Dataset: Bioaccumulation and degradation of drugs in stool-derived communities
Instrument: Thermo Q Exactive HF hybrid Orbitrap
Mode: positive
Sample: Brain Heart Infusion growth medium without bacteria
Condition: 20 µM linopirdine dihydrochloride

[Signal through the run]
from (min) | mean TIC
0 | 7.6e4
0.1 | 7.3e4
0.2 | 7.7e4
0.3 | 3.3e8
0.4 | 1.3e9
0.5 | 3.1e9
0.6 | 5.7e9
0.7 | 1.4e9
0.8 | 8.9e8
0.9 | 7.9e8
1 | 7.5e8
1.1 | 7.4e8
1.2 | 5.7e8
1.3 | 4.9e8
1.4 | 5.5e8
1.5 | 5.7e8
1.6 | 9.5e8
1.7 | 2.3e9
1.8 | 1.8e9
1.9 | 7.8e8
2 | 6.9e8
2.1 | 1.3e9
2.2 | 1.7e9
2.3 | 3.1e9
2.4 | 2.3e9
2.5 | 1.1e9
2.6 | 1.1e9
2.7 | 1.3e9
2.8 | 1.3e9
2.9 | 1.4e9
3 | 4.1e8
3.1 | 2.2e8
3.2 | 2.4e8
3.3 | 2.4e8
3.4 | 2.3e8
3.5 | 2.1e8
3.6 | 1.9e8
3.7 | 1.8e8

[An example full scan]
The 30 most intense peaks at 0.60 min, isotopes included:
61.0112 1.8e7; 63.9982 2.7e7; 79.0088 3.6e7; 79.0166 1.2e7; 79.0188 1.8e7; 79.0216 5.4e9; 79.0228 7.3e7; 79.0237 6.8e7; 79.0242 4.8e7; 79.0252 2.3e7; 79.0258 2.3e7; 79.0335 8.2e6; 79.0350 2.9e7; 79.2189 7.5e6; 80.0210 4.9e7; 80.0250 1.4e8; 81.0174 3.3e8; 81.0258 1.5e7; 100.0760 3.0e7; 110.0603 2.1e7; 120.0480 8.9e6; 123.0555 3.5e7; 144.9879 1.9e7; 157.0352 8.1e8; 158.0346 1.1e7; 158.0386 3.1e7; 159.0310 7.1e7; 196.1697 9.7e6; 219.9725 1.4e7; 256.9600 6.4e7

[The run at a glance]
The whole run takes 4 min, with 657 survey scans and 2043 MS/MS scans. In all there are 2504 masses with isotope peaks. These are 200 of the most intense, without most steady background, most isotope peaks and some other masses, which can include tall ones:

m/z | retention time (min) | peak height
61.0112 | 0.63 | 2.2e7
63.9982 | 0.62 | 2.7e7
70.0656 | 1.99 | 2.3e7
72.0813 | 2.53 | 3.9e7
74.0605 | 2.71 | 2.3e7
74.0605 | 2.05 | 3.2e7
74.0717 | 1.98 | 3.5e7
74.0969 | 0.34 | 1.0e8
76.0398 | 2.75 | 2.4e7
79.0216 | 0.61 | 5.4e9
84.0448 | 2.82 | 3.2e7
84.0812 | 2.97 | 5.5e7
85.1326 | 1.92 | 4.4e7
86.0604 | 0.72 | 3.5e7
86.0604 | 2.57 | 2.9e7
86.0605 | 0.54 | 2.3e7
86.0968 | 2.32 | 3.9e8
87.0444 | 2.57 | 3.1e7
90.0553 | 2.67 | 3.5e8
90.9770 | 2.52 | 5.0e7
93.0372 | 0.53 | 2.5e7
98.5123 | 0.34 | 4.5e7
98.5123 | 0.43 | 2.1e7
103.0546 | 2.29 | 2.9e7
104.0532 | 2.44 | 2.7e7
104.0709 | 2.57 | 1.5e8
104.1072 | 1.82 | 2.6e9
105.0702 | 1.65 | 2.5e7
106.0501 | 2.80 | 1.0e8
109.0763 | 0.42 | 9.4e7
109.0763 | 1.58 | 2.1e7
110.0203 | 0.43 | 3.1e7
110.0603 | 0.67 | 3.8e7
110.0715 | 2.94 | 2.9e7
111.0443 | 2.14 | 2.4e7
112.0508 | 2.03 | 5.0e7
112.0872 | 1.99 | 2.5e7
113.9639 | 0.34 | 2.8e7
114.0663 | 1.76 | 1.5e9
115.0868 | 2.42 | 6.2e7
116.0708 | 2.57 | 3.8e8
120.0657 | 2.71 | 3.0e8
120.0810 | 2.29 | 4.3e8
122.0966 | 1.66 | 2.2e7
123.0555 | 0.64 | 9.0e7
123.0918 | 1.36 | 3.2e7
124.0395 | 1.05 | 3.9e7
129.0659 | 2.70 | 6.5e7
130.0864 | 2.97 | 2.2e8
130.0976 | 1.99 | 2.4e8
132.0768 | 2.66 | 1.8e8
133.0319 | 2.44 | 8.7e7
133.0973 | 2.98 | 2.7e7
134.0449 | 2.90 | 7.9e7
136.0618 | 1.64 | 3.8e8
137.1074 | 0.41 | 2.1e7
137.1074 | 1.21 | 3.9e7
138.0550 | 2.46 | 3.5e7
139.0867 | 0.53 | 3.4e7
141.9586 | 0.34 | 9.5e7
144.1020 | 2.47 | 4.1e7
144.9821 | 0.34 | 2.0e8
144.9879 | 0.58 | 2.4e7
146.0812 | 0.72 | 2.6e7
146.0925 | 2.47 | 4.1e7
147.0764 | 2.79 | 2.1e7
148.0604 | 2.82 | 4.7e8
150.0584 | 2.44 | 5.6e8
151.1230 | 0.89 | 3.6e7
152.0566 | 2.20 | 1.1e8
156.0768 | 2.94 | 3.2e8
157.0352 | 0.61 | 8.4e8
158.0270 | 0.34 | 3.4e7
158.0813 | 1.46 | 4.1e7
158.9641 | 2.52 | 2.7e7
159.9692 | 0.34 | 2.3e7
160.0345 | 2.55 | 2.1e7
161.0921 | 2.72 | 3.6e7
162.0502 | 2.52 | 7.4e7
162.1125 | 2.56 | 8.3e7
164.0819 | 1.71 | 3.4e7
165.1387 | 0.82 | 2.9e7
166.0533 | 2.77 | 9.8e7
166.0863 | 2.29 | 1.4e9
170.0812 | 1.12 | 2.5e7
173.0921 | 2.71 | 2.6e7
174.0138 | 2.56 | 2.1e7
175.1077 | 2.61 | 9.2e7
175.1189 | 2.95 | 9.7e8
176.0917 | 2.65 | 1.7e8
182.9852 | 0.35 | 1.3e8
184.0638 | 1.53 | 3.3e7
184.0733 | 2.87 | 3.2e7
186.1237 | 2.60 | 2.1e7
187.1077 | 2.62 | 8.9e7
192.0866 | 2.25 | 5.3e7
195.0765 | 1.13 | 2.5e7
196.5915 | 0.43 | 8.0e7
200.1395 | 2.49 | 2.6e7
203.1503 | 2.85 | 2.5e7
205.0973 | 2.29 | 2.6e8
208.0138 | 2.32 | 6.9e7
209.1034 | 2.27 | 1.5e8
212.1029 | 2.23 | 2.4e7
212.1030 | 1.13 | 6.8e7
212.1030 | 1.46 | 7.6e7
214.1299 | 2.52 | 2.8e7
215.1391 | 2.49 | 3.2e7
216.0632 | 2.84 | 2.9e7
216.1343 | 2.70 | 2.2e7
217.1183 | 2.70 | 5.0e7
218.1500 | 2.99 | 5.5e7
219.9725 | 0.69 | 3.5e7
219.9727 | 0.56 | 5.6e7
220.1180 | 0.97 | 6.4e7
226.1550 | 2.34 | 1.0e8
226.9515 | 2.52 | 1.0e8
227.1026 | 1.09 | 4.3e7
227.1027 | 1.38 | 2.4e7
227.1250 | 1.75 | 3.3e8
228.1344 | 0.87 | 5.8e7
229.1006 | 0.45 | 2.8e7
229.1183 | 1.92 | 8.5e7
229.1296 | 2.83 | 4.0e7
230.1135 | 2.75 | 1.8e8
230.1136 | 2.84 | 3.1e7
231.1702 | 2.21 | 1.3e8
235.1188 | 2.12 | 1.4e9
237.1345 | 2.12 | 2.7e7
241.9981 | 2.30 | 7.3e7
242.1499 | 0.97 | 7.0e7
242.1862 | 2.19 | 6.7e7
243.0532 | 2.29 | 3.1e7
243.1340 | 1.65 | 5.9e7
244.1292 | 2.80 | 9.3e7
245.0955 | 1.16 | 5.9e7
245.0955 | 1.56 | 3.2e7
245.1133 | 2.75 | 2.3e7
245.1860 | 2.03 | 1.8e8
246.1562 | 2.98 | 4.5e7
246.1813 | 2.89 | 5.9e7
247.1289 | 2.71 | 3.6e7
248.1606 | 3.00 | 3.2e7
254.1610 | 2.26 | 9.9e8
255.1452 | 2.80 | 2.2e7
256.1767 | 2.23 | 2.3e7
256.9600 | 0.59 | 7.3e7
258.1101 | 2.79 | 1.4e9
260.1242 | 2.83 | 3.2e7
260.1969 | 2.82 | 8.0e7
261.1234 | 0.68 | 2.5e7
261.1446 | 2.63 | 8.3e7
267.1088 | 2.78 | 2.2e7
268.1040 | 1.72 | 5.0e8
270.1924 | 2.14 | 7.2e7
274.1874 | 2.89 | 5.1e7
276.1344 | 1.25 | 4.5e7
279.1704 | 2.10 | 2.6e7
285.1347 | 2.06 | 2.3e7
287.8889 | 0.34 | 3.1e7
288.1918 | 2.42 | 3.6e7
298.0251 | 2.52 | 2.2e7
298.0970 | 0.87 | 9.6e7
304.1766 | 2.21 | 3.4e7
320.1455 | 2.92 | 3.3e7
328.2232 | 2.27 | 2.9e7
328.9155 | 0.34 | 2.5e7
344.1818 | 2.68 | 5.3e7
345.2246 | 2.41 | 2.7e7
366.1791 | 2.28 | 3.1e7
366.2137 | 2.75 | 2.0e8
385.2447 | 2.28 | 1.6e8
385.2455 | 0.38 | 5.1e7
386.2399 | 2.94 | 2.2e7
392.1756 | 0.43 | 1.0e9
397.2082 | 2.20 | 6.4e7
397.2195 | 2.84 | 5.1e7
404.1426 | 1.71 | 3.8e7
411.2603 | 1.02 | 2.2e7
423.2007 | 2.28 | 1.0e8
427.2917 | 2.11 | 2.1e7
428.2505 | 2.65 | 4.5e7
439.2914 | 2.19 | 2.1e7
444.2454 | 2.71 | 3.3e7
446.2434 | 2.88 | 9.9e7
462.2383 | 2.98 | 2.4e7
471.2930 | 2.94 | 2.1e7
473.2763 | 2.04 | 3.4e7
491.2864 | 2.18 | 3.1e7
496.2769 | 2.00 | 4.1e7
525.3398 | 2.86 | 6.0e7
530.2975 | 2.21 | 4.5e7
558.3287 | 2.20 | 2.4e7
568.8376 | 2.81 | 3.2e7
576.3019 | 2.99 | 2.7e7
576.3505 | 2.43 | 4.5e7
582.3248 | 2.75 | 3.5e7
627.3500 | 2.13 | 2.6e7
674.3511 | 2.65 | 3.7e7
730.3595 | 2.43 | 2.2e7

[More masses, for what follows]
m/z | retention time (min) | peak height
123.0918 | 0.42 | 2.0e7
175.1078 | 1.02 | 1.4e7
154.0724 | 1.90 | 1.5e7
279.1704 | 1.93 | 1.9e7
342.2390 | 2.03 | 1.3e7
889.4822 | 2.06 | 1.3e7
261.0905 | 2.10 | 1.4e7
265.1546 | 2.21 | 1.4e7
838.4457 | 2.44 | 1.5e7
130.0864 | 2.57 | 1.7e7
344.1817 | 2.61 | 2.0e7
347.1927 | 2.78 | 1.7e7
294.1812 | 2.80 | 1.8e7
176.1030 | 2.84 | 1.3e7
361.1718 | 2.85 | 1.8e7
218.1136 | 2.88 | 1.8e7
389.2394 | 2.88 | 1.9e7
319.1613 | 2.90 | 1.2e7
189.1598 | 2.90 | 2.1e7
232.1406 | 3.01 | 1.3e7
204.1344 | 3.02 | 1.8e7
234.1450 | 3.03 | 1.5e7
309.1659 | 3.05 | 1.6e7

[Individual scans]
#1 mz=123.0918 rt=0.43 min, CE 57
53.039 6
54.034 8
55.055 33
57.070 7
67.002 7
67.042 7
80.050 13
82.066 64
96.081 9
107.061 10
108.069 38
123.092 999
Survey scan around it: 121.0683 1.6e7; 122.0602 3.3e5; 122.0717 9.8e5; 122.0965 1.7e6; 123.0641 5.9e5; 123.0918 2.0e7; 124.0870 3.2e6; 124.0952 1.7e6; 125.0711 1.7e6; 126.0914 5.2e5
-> Tentative: 2,3,5-Trimethylpyrazine (C7H10N2, [M+H]+), Cc1cnc(C)c(C)n1, or a close isomer. Belongs to Diazines.

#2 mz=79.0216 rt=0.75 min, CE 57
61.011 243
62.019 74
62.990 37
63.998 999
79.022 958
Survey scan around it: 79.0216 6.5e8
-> Losses from the precursor: H2O to 61.011. [M+H]+ of C2H6OS: Dimethyl sulfoxide, C[S+](C)[O-].
Structure candidates for C2H6OS [M+H]+, most likely first:
- Dimethyl sulfoxide, C[S+](C)[O-] 0.90
- not listed 0.10

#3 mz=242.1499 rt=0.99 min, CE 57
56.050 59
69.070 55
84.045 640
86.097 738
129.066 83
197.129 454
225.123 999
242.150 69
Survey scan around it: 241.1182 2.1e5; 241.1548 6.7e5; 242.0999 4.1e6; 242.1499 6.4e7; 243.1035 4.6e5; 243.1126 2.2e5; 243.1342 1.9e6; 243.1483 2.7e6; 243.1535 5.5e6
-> Losses from the precursor: NH3 to 225.123, CH3NO to 197.129. Tentatively CC(C)CC1NC(=O)C(CCC(N)=O)NC1=O or a related isomer (C11H19N3O3, [M+H]+). Class: Carboxylic acids and derivatives.

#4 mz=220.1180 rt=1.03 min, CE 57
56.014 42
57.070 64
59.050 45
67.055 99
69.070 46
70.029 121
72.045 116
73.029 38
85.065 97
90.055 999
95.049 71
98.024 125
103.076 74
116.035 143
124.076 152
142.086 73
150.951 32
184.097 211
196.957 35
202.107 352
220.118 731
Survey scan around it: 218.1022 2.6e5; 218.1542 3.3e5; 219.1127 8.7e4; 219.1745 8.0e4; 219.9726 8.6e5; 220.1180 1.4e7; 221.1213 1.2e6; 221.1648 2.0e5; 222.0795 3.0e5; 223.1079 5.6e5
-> Fragment formulas: 202.107 C9H16NO4+, 184.097 C9H14NO3+, 124.076 C7H10NO+, 90.055 C3H8NO2+. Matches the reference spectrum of pantothenic acid. Formula C9H17NO5, ion [M+H]+, structure CC(C)(CO)C(O)C(=O)NCCC(=O)O. Stereochemistry is not determined. (Organic oxygen compounds / Organooxygen compounds)

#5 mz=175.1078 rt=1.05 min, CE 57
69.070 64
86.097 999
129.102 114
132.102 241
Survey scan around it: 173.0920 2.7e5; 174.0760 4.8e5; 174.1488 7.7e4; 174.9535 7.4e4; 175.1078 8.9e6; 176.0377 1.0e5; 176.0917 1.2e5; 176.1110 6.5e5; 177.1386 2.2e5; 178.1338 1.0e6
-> Losses from the precursor: HNCO to 132.102, CH2O2 to 129.102. Tentatively 2-(carbamoylamino)-3-methylpentanoic acid, CCC(C)C(NC(N)=O)C(=O)O or a related isomer (C7H14N2O3, [M+H]+). Class: Carboxylic acids and derivatives.
Structure candidates for C7H14N2O3 [M+H]+, most likely first:
- 2-(carbamoylamino)-3-methylpentanoic acid, CCC(C)C(NC(N)=O)C(=O)O 0.40
- CC(C)CC(NC(N)=O)C(=O)O 0.04
- not listed 0.56

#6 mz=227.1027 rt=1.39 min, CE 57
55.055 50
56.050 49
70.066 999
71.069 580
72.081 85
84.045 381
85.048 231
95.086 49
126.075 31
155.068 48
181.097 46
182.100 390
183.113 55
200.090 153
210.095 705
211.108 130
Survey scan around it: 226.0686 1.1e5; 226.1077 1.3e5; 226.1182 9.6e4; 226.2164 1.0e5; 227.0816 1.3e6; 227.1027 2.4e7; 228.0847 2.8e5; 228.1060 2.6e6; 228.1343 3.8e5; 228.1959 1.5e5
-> Fragments: 183.113 C9H15N2O2+, 84.045 C4H6NO+, 72.081 C4H10N+, 70.066 C4H8N+. Tentatively Cyclo(Pro-Glu), O=C(O)CCC1NC(=O)C2CCCN2C1=O or a related isomer (C10H14N2O4, [M+H]+).

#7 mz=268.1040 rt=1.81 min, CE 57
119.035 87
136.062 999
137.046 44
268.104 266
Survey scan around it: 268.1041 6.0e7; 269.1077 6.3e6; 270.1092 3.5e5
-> Neutral losses: C5H8O4 (an anhydropentose) to 136.062. Marker ions: 136.062 protonated adenine. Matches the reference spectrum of Adenosine. Formula C10H13N5O4, ion [M+H]+, structure Nc1ncnc2c1ncn2C1OC(CO)C(O)C1O. Belongs to Purine nucleosides.

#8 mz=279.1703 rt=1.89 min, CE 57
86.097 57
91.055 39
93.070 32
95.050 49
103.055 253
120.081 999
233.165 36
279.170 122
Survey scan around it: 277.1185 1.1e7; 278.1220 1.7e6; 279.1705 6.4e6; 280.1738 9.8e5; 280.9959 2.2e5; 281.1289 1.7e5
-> Tentatively 2-[[(2S)-2-amino-3-phenylpropanoyl]amino]hexanoic acid, CCCCC(NC(=O)C(N)Cc1ccccc1)C(=O)O or a related isomer (C15H22N2O3, [M+H]+). Class: Carboxylic acids and derivatives.

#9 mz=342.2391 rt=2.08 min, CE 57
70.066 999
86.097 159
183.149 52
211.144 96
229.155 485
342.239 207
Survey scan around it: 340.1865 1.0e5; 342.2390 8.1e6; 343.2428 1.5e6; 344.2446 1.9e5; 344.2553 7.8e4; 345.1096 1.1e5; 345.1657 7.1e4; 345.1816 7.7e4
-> Assigned product ions: 229.155 C11H21N2O3+, 211.144 C11H19N2O2+, 183.149 C10H19N2O+, 86.097 C5H12N+, 70.066 C4H8N+. [M+H]+, C17H31N3O4, CCC(C)C(N)C(=O)N1CCCC1C(=O)NC(C(=O)O)C(C)CC, diprotin A [level 2] A positional isomer or stereoisomer could give the same spectrum. (Organic acids and derivatives / Carboxylic acids and derivatives)

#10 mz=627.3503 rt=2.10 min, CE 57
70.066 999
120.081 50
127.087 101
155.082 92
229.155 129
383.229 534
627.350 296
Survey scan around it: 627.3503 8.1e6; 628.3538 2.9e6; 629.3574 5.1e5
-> Assigned product ions: 383.229 C18H31N4O5+, 229.155 C11H21N2O3+, 155.082 C7H11N2O2+, 127.087 C6H11N2O+, 120.081 C8H10N+, 70.066 C4H8N+. [M+H]+ of C32H46N6O7; probably Isoleucine, L-prolyl-phenylalanyl-prolylglycyl-prolyl-, CCC(C)C(NC(=O)C1CCCN1C(=O)CNC(=O)C1CCCN1C(=O)C(Cc1ccccc1)NC(=O)C1CCCN1)C(=O)O or a near isomer. Class: Polypeptides.

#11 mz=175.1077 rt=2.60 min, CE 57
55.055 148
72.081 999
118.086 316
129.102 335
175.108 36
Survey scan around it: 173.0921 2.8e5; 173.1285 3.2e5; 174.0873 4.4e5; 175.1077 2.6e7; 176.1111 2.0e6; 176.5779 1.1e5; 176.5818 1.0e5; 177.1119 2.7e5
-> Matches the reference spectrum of Gly-Val. Formula C7H14N2O3, ion [M+H]+, structure CC(C)C(N=C(O)CN)C(=O)O. No standard was run, so an isomer is possible. Compound class: Carboxylic acids and derivatives.

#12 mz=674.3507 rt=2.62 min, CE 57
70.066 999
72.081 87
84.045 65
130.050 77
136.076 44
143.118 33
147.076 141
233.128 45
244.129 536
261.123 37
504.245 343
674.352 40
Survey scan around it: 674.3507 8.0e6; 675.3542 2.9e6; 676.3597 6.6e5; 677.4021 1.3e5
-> Tentatively CC(N)C(=O)NC(C(=O)N1CCCC1C(=O)NC(Cc1ccc(O)cc1)C(=O)N1CCCC1C(=O)NC(CCC(N)=O)C(=O)O)C(C)C or a related isomer (C32H47N7O9, [M+H]+). Class: Carboxylic acids and derivatives.

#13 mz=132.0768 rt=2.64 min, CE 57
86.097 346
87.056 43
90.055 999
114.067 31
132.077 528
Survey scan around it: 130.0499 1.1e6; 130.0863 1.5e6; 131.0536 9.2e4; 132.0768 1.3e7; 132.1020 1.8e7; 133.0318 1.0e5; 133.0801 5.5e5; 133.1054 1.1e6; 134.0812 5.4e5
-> Fragment formulas: 90.055 C3H8NO2+, 87.056 C3H7N2O+. [M+H]+ of C4H9N3O2, probably Creatine, CN(CC(=O)O)C(=N)N. Class: Carboxylic acids and derivatives. The spectrum may be mixed.
Structure candidates for C4H9N3O2 [M+H]+, most likely first:
- Creatine, CN(CC(=O)O)C(=N)N 0.89
- not listed 0.11

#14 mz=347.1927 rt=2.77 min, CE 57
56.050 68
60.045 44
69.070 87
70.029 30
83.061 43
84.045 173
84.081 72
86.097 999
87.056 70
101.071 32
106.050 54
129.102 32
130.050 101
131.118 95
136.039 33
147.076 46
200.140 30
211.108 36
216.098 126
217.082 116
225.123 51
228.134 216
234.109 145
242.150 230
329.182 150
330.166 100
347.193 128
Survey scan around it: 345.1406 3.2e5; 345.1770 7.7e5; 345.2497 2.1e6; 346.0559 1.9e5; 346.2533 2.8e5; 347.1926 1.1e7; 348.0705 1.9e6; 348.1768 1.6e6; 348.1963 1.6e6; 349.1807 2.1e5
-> Losses from the precursor: NH3 to 330.166, H2O to 329.182. Peaks explained: 242.150 C11H20N3O3+, 228.134 C10H18N3O3+, 86.097 C5H12N+. Tentatively Ile-Asn-Thr, CCC(C)C(N)C(=O)NC(CC(N)=O)C(=O)NC(C(=O)O)C(C)O or a related isomer (C14H26N4O6, [M+H]+). Class: Polypeptides.
Structure candidates for C14H26N4O6 [M+H]+, most likely first:
- Ile-Asn-Thr, CCC(C)C(N)C(=O)NC(CC(N)=O)C(=O)NC(C(=O)O)C(C)O 0.42
- Leu-Asn-Thr, CC(C)CC(N)C(=O)NC(CC(N)=O)C(=O)NC(C(=O)O)C(C)O 0.07
- not listed 0.51

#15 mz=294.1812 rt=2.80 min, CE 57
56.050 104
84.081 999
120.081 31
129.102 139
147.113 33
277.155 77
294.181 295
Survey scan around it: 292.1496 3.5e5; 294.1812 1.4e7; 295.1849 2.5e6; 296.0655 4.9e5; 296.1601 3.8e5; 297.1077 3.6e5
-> Tentatively Lysylphenylalanine, NCCCCC(N)C(=O)NC(Cc1ccccc1)C(=O)O or a related isomer (C15H23N3O3, [M+H]+). Class: Carboxylic acids and derivatives.

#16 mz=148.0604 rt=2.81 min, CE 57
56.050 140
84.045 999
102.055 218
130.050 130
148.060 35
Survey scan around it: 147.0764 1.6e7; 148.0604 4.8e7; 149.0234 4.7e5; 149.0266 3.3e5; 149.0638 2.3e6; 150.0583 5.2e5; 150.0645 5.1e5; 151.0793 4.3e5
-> [M+H]+, C5H9NO4, NC(CCC(=O)O)C(=O)O, glutamic acid [level 2] Stereochemistry is not determined. (Carboxylic acids and derivatives)

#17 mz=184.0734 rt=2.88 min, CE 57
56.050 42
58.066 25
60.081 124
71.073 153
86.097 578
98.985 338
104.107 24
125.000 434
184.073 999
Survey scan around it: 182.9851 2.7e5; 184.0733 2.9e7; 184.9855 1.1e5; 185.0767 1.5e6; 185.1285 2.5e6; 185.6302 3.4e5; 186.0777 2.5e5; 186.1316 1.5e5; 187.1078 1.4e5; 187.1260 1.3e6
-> Putatively Phosphocholine (C5H15NO4P, [M]+): C[N+](C)(C)CCOP(=O)(O)O. Belongs to Organic nitrogen compounds > Organonitrogen compounds.

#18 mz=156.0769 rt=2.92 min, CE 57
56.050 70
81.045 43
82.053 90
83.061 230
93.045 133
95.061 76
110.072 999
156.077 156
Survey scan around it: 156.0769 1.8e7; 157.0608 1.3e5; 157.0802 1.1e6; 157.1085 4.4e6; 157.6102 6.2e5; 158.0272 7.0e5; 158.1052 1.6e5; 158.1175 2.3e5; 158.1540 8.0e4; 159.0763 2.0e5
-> The precursor loses CH2O2 (formic acid (or H2O + CO)) to 110.072. Diagnostic: 110.072 histidine immonium. Level 2: histidine | C6H9N3O2 | [M+H]+ | NC(Cc1cnc[nH]1)C(=O)O. Belongs to Organic acids and derivatives > Carboxylic acids and derivatives.

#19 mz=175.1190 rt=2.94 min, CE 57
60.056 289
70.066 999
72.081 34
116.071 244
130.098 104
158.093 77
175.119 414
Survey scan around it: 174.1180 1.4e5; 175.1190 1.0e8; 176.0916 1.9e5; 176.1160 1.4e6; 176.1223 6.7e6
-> C6H14N4O2, seen as [M+H]+. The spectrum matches Arginine, N=C(N)NCCCC(N)C(=O)O (MSI level 2). No standard was run, so an isomer is possible. Class: Organic acids and derivatives > Carboxylic acids and derivatives.

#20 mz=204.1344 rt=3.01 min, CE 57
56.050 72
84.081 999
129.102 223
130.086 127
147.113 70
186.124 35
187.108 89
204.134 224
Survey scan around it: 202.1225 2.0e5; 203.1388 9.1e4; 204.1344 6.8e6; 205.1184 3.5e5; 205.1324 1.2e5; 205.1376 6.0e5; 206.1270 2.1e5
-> Losses from the precursor: C2H5NO2 to 129.102. Fragments: 130.086 C6H12NO2+, 129.102 C6H13N2O+, 84.081 C5H10N+. Tentatively GK dipeptide, NCCCCC(NC(=O)CN)C(=O)O or a related isomer (C8H17N3O3, [M+H]+). Class: Carboxylic acids and derivatives.

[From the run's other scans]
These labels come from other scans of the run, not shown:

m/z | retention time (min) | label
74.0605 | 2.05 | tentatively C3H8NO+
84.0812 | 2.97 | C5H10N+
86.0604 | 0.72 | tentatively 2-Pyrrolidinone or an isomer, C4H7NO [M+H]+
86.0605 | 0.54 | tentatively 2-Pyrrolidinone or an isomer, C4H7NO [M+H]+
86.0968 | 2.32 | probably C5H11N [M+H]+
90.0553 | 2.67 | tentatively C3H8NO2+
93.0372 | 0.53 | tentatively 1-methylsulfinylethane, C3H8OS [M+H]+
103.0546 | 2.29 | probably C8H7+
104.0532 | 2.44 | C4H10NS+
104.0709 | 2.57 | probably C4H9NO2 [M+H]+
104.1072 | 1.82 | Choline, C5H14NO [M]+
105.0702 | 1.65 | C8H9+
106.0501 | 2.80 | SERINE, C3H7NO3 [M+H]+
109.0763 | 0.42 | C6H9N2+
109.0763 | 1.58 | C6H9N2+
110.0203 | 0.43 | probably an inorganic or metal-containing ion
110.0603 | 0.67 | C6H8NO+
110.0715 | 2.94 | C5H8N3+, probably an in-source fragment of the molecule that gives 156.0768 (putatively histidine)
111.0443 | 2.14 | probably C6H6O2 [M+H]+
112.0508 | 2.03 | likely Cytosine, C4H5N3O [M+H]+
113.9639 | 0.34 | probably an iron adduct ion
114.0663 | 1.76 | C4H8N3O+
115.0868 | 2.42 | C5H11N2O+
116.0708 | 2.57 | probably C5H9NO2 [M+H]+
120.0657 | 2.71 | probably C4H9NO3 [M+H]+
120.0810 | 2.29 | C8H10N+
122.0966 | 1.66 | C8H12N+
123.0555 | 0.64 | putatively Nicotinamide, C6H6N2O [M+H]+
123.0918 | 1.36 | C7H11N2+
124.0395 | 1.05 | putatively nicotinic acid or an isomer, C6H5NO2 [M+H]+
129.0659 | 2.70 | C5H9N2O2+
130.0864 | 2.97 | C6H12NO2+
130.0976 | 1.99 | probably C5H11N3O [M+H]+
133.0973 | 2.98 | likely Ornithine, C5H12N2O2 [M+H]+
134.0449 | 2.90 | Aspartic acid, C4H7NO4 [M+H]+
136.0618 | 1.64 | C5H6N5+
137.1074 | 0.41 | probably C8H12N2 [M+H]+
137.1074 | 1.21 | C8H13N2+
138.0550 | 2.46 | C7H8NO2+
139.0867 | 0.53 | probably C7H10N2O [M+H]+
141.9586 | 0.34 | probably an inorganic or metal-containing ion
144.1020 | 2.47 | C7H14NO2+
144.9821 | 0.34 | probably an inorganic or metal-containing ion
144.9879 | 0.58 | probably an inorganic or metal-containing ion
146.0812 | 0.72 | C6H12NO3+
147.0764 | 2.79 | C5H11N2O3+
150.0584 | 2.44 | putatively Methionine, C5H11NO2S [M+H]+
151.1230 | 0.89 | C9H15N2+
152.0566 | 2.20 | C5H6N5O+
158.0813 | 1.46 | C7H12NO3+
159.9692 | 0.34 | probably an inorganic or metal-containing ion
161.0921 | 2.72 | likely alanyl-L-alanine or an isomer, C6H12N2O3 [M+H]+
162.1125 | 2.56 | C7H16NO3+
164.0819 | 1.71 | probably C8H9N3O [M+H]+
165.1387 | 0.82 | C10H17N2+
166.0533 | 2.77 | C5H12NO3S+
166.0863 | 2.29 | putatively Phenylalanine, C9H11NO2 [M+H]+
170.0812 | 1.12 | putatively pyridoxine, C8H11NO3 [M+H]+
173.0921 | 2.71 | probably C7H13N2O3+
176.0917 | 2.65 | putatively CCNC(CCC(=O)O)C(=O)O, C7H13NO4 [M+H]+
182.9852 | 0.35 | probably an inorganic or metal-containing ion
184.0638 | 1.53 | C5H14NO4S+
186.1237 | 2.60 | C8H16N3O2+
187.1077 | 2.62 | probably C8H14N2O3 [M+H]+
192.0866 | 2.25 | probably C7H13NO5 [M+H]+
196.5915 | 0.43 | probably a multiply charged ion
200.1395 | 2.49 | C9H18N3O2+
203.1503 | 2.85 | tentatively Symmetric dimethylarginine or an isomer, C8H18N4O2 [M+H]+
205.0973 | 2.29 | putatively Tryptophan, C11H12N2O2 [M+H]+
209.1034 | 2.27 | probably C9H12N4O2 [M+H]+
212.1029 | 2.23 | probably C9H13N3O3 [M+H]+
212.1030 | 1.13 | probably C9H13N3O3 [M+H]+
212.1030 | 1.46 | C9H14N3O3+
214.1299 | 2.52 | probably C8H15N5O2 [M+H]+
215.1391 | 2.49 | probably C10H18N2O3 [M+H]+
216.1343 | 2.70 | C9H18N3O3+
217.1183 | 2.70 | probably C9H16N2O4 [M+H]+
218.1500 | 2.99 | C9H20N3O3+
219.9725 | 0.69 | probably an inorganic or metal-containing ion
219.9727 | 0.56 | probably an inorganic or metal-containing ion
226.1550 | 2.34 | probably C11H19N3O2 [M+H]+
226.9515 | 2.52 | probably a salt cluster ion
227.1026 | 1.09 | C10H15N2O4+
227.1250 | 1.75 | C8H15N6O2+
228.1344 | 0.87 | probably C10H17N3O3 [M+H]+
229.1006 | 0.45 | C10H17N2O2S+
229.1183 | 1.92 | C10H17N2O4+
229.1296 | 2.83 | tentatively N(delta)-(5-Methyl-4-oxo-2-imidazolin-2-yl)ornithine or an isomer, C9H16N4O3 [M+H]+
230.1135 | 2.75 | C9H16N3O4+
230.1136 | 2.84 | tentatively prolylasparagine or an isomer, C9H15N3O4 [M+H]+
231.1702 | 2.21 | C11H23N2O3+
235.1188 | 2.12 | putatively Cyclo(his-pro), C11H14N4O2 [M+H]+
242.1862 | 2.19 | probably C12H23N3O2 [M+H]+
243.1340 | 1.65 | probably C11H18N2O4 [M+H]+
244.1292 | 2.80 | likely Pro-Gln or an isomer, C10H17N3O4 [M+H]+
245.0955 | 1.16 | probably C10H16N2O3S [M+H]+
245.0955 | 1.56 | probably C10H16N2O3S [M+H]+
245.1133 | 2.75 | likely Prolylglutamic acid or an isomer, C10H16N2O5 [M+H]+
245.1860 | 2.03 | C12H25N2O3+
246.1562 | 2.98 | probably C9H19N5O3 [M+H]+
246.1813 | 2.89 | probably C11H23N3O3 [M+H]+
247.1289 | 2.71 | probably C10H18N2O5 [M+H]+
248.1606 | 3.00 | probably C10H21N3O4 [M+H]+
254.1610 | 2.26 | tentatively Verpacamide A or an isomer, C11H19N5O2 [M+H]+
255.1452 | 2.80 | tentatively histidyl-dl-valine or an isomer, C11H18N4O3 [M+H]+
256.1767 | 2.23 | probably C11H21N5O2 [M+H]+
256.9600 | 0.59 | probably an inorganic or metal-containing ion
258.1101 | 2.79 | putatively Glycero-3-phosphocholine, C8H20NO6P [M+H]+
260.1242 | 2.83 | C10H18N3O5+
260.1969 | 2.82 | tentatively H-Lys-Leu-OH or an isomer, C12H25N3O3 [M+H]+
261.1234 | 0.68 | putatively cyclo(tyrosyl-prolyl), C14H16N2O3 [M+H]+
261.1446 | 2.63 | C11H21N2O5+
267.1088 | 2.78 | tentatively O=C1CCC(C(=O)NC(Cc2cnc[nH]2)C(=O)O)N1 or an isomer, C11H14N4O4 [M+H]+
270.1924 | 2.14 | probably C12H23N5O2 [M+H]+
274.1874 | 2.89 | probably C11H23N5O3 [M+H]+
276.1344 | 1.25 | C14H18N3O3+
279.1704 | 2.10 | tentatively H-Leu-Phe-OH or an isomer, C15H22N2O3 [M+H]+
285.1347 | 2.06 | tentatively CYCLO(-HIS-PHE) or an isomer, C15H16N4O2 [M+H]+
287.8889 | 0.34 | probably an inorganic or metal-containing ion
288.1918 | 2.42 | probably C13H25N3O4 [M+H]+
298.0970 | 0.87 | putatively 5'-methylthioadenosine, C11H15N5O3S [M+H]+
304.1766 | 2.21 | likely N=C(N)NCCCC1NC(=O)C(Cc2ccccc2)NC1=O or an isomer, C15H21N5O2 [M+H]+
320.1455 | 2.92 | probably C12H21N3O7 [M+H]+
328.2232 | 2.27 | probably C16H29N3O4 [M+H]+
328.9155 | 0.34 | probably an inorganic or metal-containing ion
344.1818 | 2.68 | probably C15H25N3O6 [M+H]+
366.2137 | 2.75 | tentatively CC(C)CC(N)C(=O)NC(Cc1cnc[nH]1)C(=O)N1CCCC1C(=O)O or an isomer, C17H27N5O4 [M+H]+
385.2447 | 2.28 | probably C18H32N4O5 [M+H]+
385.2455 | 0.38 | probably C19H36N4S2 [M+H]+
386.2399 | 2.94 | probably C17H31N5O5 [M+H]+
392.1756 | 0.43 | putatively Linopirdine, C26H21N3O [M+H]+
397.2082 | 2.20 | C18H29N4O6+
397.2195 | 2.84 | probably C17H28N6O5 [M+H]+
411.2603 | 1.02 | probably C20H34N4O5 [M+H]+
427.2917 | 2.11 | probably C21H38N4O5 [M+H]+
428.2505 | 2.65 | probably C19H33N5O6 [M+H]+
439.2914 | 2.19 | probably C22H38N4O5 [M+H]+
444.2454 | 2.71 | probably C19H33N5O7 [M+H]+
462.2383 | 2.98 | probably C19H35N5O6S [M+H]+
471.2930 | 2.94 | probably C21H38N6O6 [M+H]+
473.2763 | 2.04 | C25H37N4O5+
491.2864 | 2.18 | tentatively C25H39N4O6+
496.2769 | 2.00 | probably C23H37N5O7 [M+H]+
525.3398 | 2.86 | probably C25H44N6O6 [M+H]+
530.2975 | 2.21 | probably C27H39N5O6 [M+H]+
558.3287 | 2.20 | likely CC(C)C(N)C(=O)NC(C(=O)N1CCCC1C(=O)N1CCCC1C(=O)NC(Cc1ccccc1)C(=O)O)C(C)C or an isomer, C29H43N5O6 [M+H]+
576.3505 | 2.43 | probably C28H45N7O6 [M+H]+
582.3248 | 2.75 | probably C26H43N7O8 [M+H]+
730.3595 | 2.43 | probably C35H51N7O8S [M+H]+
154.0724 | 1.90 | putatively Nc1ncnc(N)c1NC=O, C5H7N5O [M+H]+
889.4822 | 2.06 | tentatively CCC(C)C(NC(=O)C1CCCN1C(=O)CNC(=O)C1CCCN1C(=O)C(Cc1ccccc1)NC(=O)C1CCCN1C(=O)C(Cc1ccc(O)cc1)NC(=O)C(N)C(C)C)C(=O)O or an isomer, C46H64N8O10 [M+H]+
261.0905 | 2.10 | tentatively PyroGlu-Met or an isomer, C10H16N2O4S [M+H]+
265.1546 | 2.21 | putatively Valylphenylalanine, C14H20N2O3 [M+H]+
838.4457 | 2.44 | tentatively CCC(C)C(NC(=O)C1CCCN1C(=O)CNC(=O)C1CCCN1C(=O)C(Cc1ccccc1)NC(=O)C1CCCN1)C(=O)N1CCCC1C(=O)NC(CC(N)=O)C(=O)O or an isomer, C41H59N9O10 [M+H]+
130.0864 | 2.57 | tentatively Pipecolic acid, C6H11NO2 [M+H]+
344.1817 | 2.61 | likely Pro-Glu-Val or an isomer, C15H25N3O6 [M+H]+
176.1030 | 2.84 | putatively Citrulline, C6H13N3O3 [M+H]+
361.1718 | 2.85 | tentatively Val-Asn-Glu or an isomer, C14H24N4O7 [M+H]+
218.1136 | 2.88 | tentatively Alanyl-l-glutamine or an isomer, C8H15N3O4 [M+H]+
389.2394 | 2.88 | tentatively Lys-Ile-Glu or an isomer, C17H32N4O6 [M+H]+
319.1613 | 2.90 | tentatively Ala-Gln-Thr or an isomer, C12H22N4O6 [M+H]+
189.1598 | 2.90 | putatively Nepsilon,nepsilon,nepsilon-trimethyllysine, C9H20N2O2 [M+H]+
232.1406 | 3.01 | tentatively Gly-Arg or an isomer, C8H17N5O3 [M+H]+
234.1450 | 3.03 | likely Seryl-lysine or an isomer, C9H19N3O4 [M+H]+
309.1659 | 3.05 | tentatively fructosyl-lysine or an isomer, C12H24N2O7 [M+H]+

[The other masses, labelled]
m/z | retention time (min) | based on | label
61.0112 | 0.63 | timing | probably [M+H-H2O]+ of the molecule that gives 79.0216 (Dimethyl sulfoxide), usually a lab contaminant
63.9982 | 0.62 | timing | probably an in-source fragment of the molecule that gives 79.0216 (Dimethyl sulfoxide), usually a lab contaminant
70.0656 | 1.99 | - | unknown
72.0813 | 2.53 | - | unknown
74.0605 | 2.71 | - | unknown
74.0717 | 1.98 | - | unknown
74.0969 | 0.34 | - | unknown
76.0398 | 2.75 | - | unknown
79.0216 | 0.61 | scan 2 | Dimethyl sulfoxide, C2H6OS [M+H]+, usually a lab contaminant
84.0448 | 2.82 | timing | probably an in-source fragment of the molecule that gives 148.0604 (putatively glutamic acid)
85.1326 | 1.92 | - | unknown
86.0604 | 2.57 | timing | probably [M+H-H2O]+ of the molecule that gives 104.0709 (C4H9NO2)
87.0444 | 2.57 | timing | probably [M+H-NH3]+ of the molecule that gives 104.0709 (C4H9NO2)
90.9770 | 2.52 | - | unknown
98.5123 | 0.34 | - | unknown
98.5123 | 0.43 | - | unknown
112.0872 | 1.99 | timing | probably [M+H-H2O]+ of the molecule that gives 130.0976 (C5H11N3O)
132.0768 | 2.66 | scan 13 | likely Creatine, C4H9N3O2 [M+H]+ (the spectrum may be mixed)
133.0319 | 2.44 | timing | probably [M+H-NH3]+ of the molecule that gives 150.0584 (putatively Methionine)
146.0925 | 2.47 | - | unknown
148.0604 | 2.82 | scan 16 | putatively glutamic acid, C5H9NO4 [M+H]+
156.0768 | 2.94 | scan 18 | putatively histidine, C6H9N3O2 [M+H]+
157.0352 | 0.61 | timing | probably [2M+H]+ of the molecule that gives 79.0216 (Dimethyl sulfoxide), usually a lab contaminant
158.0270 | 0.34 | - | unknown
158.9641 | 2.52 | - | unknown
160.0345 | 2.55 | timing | probably [M+2Na-H]+ of the molecule that gives 116.0708 (C5H9NO2)
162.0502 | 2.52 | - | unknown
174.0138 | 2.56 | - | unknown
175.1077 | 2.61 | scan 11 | putatively Gly-Val, C7H14N2O3 [M+H]+
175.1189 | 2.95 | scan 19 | putatively Arginine, C6H14N4O2 [M+H]+
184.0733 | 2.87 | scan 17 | putatively Phosphocholine, C5H15NO4P [M]+
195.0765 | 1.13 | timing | probably [M+H-NH3]+ of the molecule that gives 212.1030 (C9H13N3O3)
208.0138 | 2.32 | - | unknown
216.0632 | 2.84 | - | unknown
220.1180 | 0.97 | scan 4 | putatively pantothenic acid, C9H17NO5 [M+H]+
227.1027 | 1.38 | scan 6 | tentatively Cyclo(Pro-Glu) or an isomer, C10H14N2O4 [M+H]+
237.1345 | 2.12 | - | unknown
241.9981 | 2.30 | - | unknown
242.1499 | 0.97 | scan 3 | tentatively CC(C)CC1NC(=O)C(CCC(N)=O)NC1=O or an isomer, C11H19N3O3 [M+H]+
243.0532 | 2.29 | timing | probably [M+K]+ of the molecule that gives 205.0973 (putatively Tryptophan)
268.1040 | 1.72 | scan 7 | putatively Adenosine, C10H13N5O4 [M+H]+
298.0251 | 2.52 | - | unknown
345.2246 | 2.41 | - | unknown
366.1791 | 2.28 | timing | probably [M+K]+ of the molecule that gives 328.2232 (C16H29N3O4)
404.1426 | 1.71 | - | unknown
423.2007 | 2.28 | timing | probably [M+K]+ of the molecule that gives 385.2447 (C18H32N4O5)
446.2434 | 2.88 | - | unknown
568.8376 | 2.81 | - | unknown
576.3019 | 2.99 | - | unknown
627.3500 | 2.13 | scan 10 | likely Isoleucine, L-prolyl-phenylalanyl-prolylglycyl-prolyl- or an isomer, C32H46N6O7 [M+H]+
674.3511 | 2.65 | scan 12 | tentatively CC(N)C(=O)NC(C(=O)N1CCCC1C(=O)NC(Cc1ccc(O)cc1)C(=O)N1CCCC1C(=O)NC(CCC(N)=O)C(=O)O)C(C)C or an isomer, C32H47N7O9 [M+H]+
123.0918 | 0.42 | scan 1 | tentatively 2,3,5-Trimethylpyrazine or an isomer, C7H10N2 [M+H]+
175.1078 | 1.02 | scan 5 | tentatively 2-(carbamoylamino)-3-methylpentanoic acid or an isomer, C7H14N2O3 [M+H]+
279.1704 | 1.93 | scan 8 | tentatively 2-[[(2S)-2-amino-3-phenylpropanoyl]amino]hexanoic acid or an isomer, C15H22N2O3 [M+H]+
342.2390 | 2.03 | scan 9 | putatively diprotin A or an isomer, C17H31N3O4 [M+H]+
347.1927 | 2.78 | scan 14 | tentatively Ile-Asn-Thr or an isomer, C14H26N4O6 [M+H]+
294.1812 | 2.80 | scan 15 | tentatively Lysylphenylalanine or an isomer, C15H23N3O3 [M+H]+
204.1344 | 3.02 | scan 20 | tentatively GK dipeptide or an isomer, C8H17N3O3 [M+H]+

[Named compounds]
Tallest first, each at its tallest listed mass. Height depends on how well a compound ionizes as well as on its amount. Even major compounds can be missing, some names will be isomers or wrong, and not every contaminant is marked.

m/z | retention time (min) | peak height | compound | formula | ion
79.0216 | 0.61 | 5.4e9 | Dimethyl sulfoxide, usually a lab contaminant | C2H6OS | [M+H]+
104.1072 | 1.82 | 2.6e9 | Choline | C5H14NO | [M]+
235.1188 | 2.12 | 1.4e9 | putatively Cyclo(his-pro) | C11H14N4O2 | [M+H]+
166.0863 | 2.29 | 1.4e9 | putatively Phenylalanine | C9H11NO2 | [M+H]+
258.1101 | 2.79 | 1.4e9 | putatively Glycero-3-phosphocholine | C8H20NO6P | [M+H]+
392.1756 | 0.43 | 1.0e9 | putatively Linopirdine | C26H21N3O | [M+H]+
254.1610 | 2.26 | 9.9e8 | tentatively Verpacamide A or an isomer | C11H19N5O2 | [M+H]+
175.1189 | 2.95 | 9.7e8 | putatively Arginine | C6H14N4O2 | [M+H]+
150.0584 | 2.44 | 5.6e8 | putatively Methionine | C5H11NO2S | [M+H]+
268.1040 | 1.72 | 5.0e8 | putatively Adenosine | C10H13N5O4 | [M+H]+
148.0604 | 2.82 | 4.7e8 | putatively glutamic acid | C5H9NO4 | [M+H]+
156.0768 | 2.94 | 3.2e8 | putatively histidine | C6H9N3O2 | [M+H]+
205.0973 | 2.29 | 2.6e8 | putatively Tryptophan | C11H12N2O2 | [M+H]+
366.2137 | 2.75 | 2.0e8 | tentatively CC(C)CC(N)C(=O)NC(Cc1cnc[nH]1)C(=O)N1CCCC1C(=O)O or an isomer | C17H27N5O4 | [M+H]+
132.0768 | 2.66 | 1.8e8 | likely Creatine (the spectrum may be mixed) | C4H9N3O2 | [M+H]+
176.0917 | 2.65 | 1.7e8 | putatively CCNC(CCC(=O)O)C(=O)O | C7H13NO4 | [M+H]+
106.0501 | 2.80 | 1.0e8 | SERINE | C3H7NO3 | [M+H]+
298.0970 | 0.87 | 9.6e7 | putatively 5'-methylthioadenosine | C11H15N5O3S | [M+H]+
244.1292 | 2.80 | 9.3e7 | likely Pro-Gln or an isomer | C10H17N3O4 | [M+H]+
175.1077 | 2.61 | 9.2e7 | putatively Gly-Val | C7H14N2O3 | [M+H]+
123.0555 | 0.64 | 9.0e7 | putatively Nicotinamide | C6H6N2O | [M+H]+
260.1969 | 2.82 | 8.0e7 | tentatively H-Lys-Leu-OH or an isomer | C12H25N3O3 | [M+H]+
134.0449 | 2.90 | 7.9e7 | Aspartic acid | C4H7NO4 | [M+H]+
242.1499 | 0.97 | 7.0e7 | tentatively CC(C)CC1NC(=O)C(CCC(N)=O)NC1=O or an isomer | C11H19N3O3 | [M+H]+
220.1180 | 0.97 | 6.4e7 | putatively pantothenic acid | C9H17NO5 | [M+H]+
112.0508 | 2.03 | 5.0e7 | likely Cytosine | C4H5N3O | [M+H]+
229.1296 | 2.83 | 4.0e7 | tentatively N(delta)-(5-Methyl-4-oxo-2-imidazolin-2-yl)ornithine or an isomer | C9H16N4O3 | [M+H]+
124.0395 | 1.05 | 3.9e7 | putatively nicotinic acid or an isomer | C6H5NO2 | [M+H]+
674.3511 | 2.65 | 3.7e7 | tentatively CC(N)C(=O)NC(C(=O)N1CCCC1C(=O)NC(Cc1ccc(O)cc1)C(=O)N1CCCC1C(=O)NC(CCC(N)=O)C(=O)O)C(C)C or an isomer | C32H47N7O9 | [M+H]+
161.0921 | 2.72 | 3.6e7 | likely alanyl-L-alanine or an isomer | C6H12N2O3 | [M+H]+
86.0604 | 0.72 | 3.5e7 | tentatively 2-Pyrrolidinone or an isomer | C4H7NO | [M+H]+
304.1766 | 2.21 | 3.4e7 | likely N=C(N)NCCCC1NC(=O)C(Cc2ccccc2)NC1=O or an isomer | C15H21N5O2 | [M+H]+
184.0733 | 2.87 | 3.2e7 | putatively Phosphocholine | C5H15NO4P | [M]+
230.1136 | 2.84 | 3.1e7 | tentatively prolylasparagine or an isomer | C9H15N3O4 | [M+H]+
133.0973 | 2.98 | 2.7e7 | likely Ornithine | C5H12N2O2 | [M+H]+
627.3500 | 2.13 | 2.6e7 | likely Isoleucine, L-prolyl-phenylalanyl-prolylglycyl-prolyl- or an isomer | C32H46N6O7 | [M+H]+
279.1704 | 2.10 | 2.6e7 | tentatively H-Leu-Phe-OH or an isomer | C15H22N2O3 | [M+H]+
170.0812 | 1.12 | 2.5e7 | putatively pyridoxine | C8H11NO3 | [M+H]+
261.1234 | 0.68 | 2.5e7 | putatively cyclo(tyrosyl-prolyl) | C14H16N2O3 | [M+H]+
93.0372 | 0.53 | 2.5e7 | tentatively 1-methylsulfinylethane | C3H8OS | [M+H]+
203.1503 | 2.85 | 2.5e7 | tentatively Symmetric dimethylarginine or an isomer | C8H18N4O2 | [M+H]+
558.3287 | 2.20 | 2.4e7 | likely CC(C)C(N)C(=O)NC(C(=O)N1CCCC1C(=O)N1CCCC1C(=O)NC(Cc1ccccc1)C(=O)O)C(C)C or an isomer | C29H43N5O6 | [M+H]+
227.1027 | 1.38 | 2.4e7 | tentatively Cyclo(Pro-Glu) or an isomer | C10H14N2O4 | [M+H]+
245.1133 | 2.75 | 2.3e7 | likely Prolylglutamic acid or an isomer | C10H16N2O5 | [M+H]+
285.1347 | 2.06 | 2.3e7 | tentatively CYCLO(-HIS-PHE) or an isomer | C15H16N4O2 | [M+H]+
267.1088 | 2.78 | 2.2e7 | tentatively O=C1CCC(C(=O)NC(Cc2cnc[nH]2)C(=O)O)N1 or an isomer | C11H14N4O4 | [M+H]+
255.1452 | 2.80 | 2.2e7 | tentatively histidyl-dl-valine or an isomer | C11H18N4O3 | [M+H]+
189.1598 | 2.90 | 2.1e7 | putatively Nepsilon,nepsilon,nepsilon-trimethyllysine | C9H20N2O2 | [M+H]+
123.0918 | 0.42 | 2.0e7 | tentatively 2,3,5-Trimethylpyrazine or an isomer | C7H10N2 | [M+H]+
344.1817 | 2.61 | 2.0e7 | likely Pro-Glu-Val or an isomer | C15H25N3O6 | [M+H]+
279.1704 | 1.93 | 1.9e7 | tentatively 2-[[(2S)-2-amino-3-phenylpropanoyl]amino]hexanoic acid or an isomer | C15H22N2O3 | [M+H]+
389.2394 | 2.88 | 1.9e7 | tentatively Lys-Ile-Glu or an isomer | C17H32N4O6 | [M+H]+
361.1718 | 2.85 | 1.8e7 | tentatively Val-Asn-Glu or an isomer | C14H24N4O7 | [M+H]+
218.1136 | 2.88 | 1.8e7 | tentatively Alanyl-l-glutamine or an isomer | C8H15N3O4 | [M+H]+
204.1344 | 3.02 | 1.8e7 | tentatively GK dipeptide or an isomer | C8H17N3O3 | [M+H]+
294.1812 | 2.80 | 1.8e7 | tentatively Lysylphenylalanine or an isomer | C15H23N3O3 | [M+H]+
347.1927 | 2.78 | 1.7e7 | tentatively Ile-Asn-Thr or an isomer | C14H26N4O6 | [M+H]+
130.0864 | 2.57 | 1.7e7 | tentatively Pipecolic acid | C6H11NO2 | [M+H]+
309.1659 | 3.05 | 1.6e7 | tentatively fructosyl-lysine or an isomer | C12H24N2O7 | [M+H]+
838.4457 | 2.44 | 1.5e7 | tentatively CCC(C)C(NC(=O)C1CCCN1C(=O)CNC(=O)C1CCCN1C(=O)C(Cc1ccccc1)NC(=O)C1CCCN1)C(=O)N1CCCC1C(=O)NC(CC(N)=O)C(=O)O or an isomer | C41H59N9O10 | [M+H]+
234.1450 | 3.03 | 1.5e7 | likely Seryl-lysine or an isomer | C9H19N3O4 | [M+H]+
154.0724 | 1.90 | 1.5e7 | putatively Nc1ncnc(N)c1NC=O | C5H7N5O | [M+H]+
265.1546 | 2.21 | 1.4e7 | putatively Valylphenylalanine | C14H20N2O3 | [M+H]+
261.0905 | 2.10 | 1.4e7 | tentatively PyroGlu-Met or an isomer | C10H16N2O4S | [M+H]+
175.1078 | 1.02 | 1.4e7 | tentatively 2-(carbamoylamino)-3-methylpentanoic acid or an isomer | C7H14N2O3 | [M+H]+
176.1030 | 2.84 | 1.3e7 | putatively Citrulline | C6H13N3O3 | [M+H]+
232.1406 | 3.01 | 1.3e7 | tentatively Gly-Arg or an isomer | C8H17N5O3 | [M+H]+
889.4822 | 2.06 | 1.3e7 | tentatively CCC(C)C(NC(=O)C1CCCN1C(=O)CNC(=O)C1CCCN1C(=O)C(Cc1ccccc1)NC(=O)C1CCCN1C(=O)C(Cc1ccc(O)cc1)NC(=O)C(N)C(C)C)C(=O)O or an isomer | C46H64N8O10 | [M+H]+
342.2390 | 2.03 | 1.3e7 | putatively diprotin A or an isomer | C17H31N3O4 | [M+H]+
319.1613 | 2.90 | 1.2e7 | tentatively Ala-Gln-Thr or an isomer | C12H22N4O6 | [M+H]+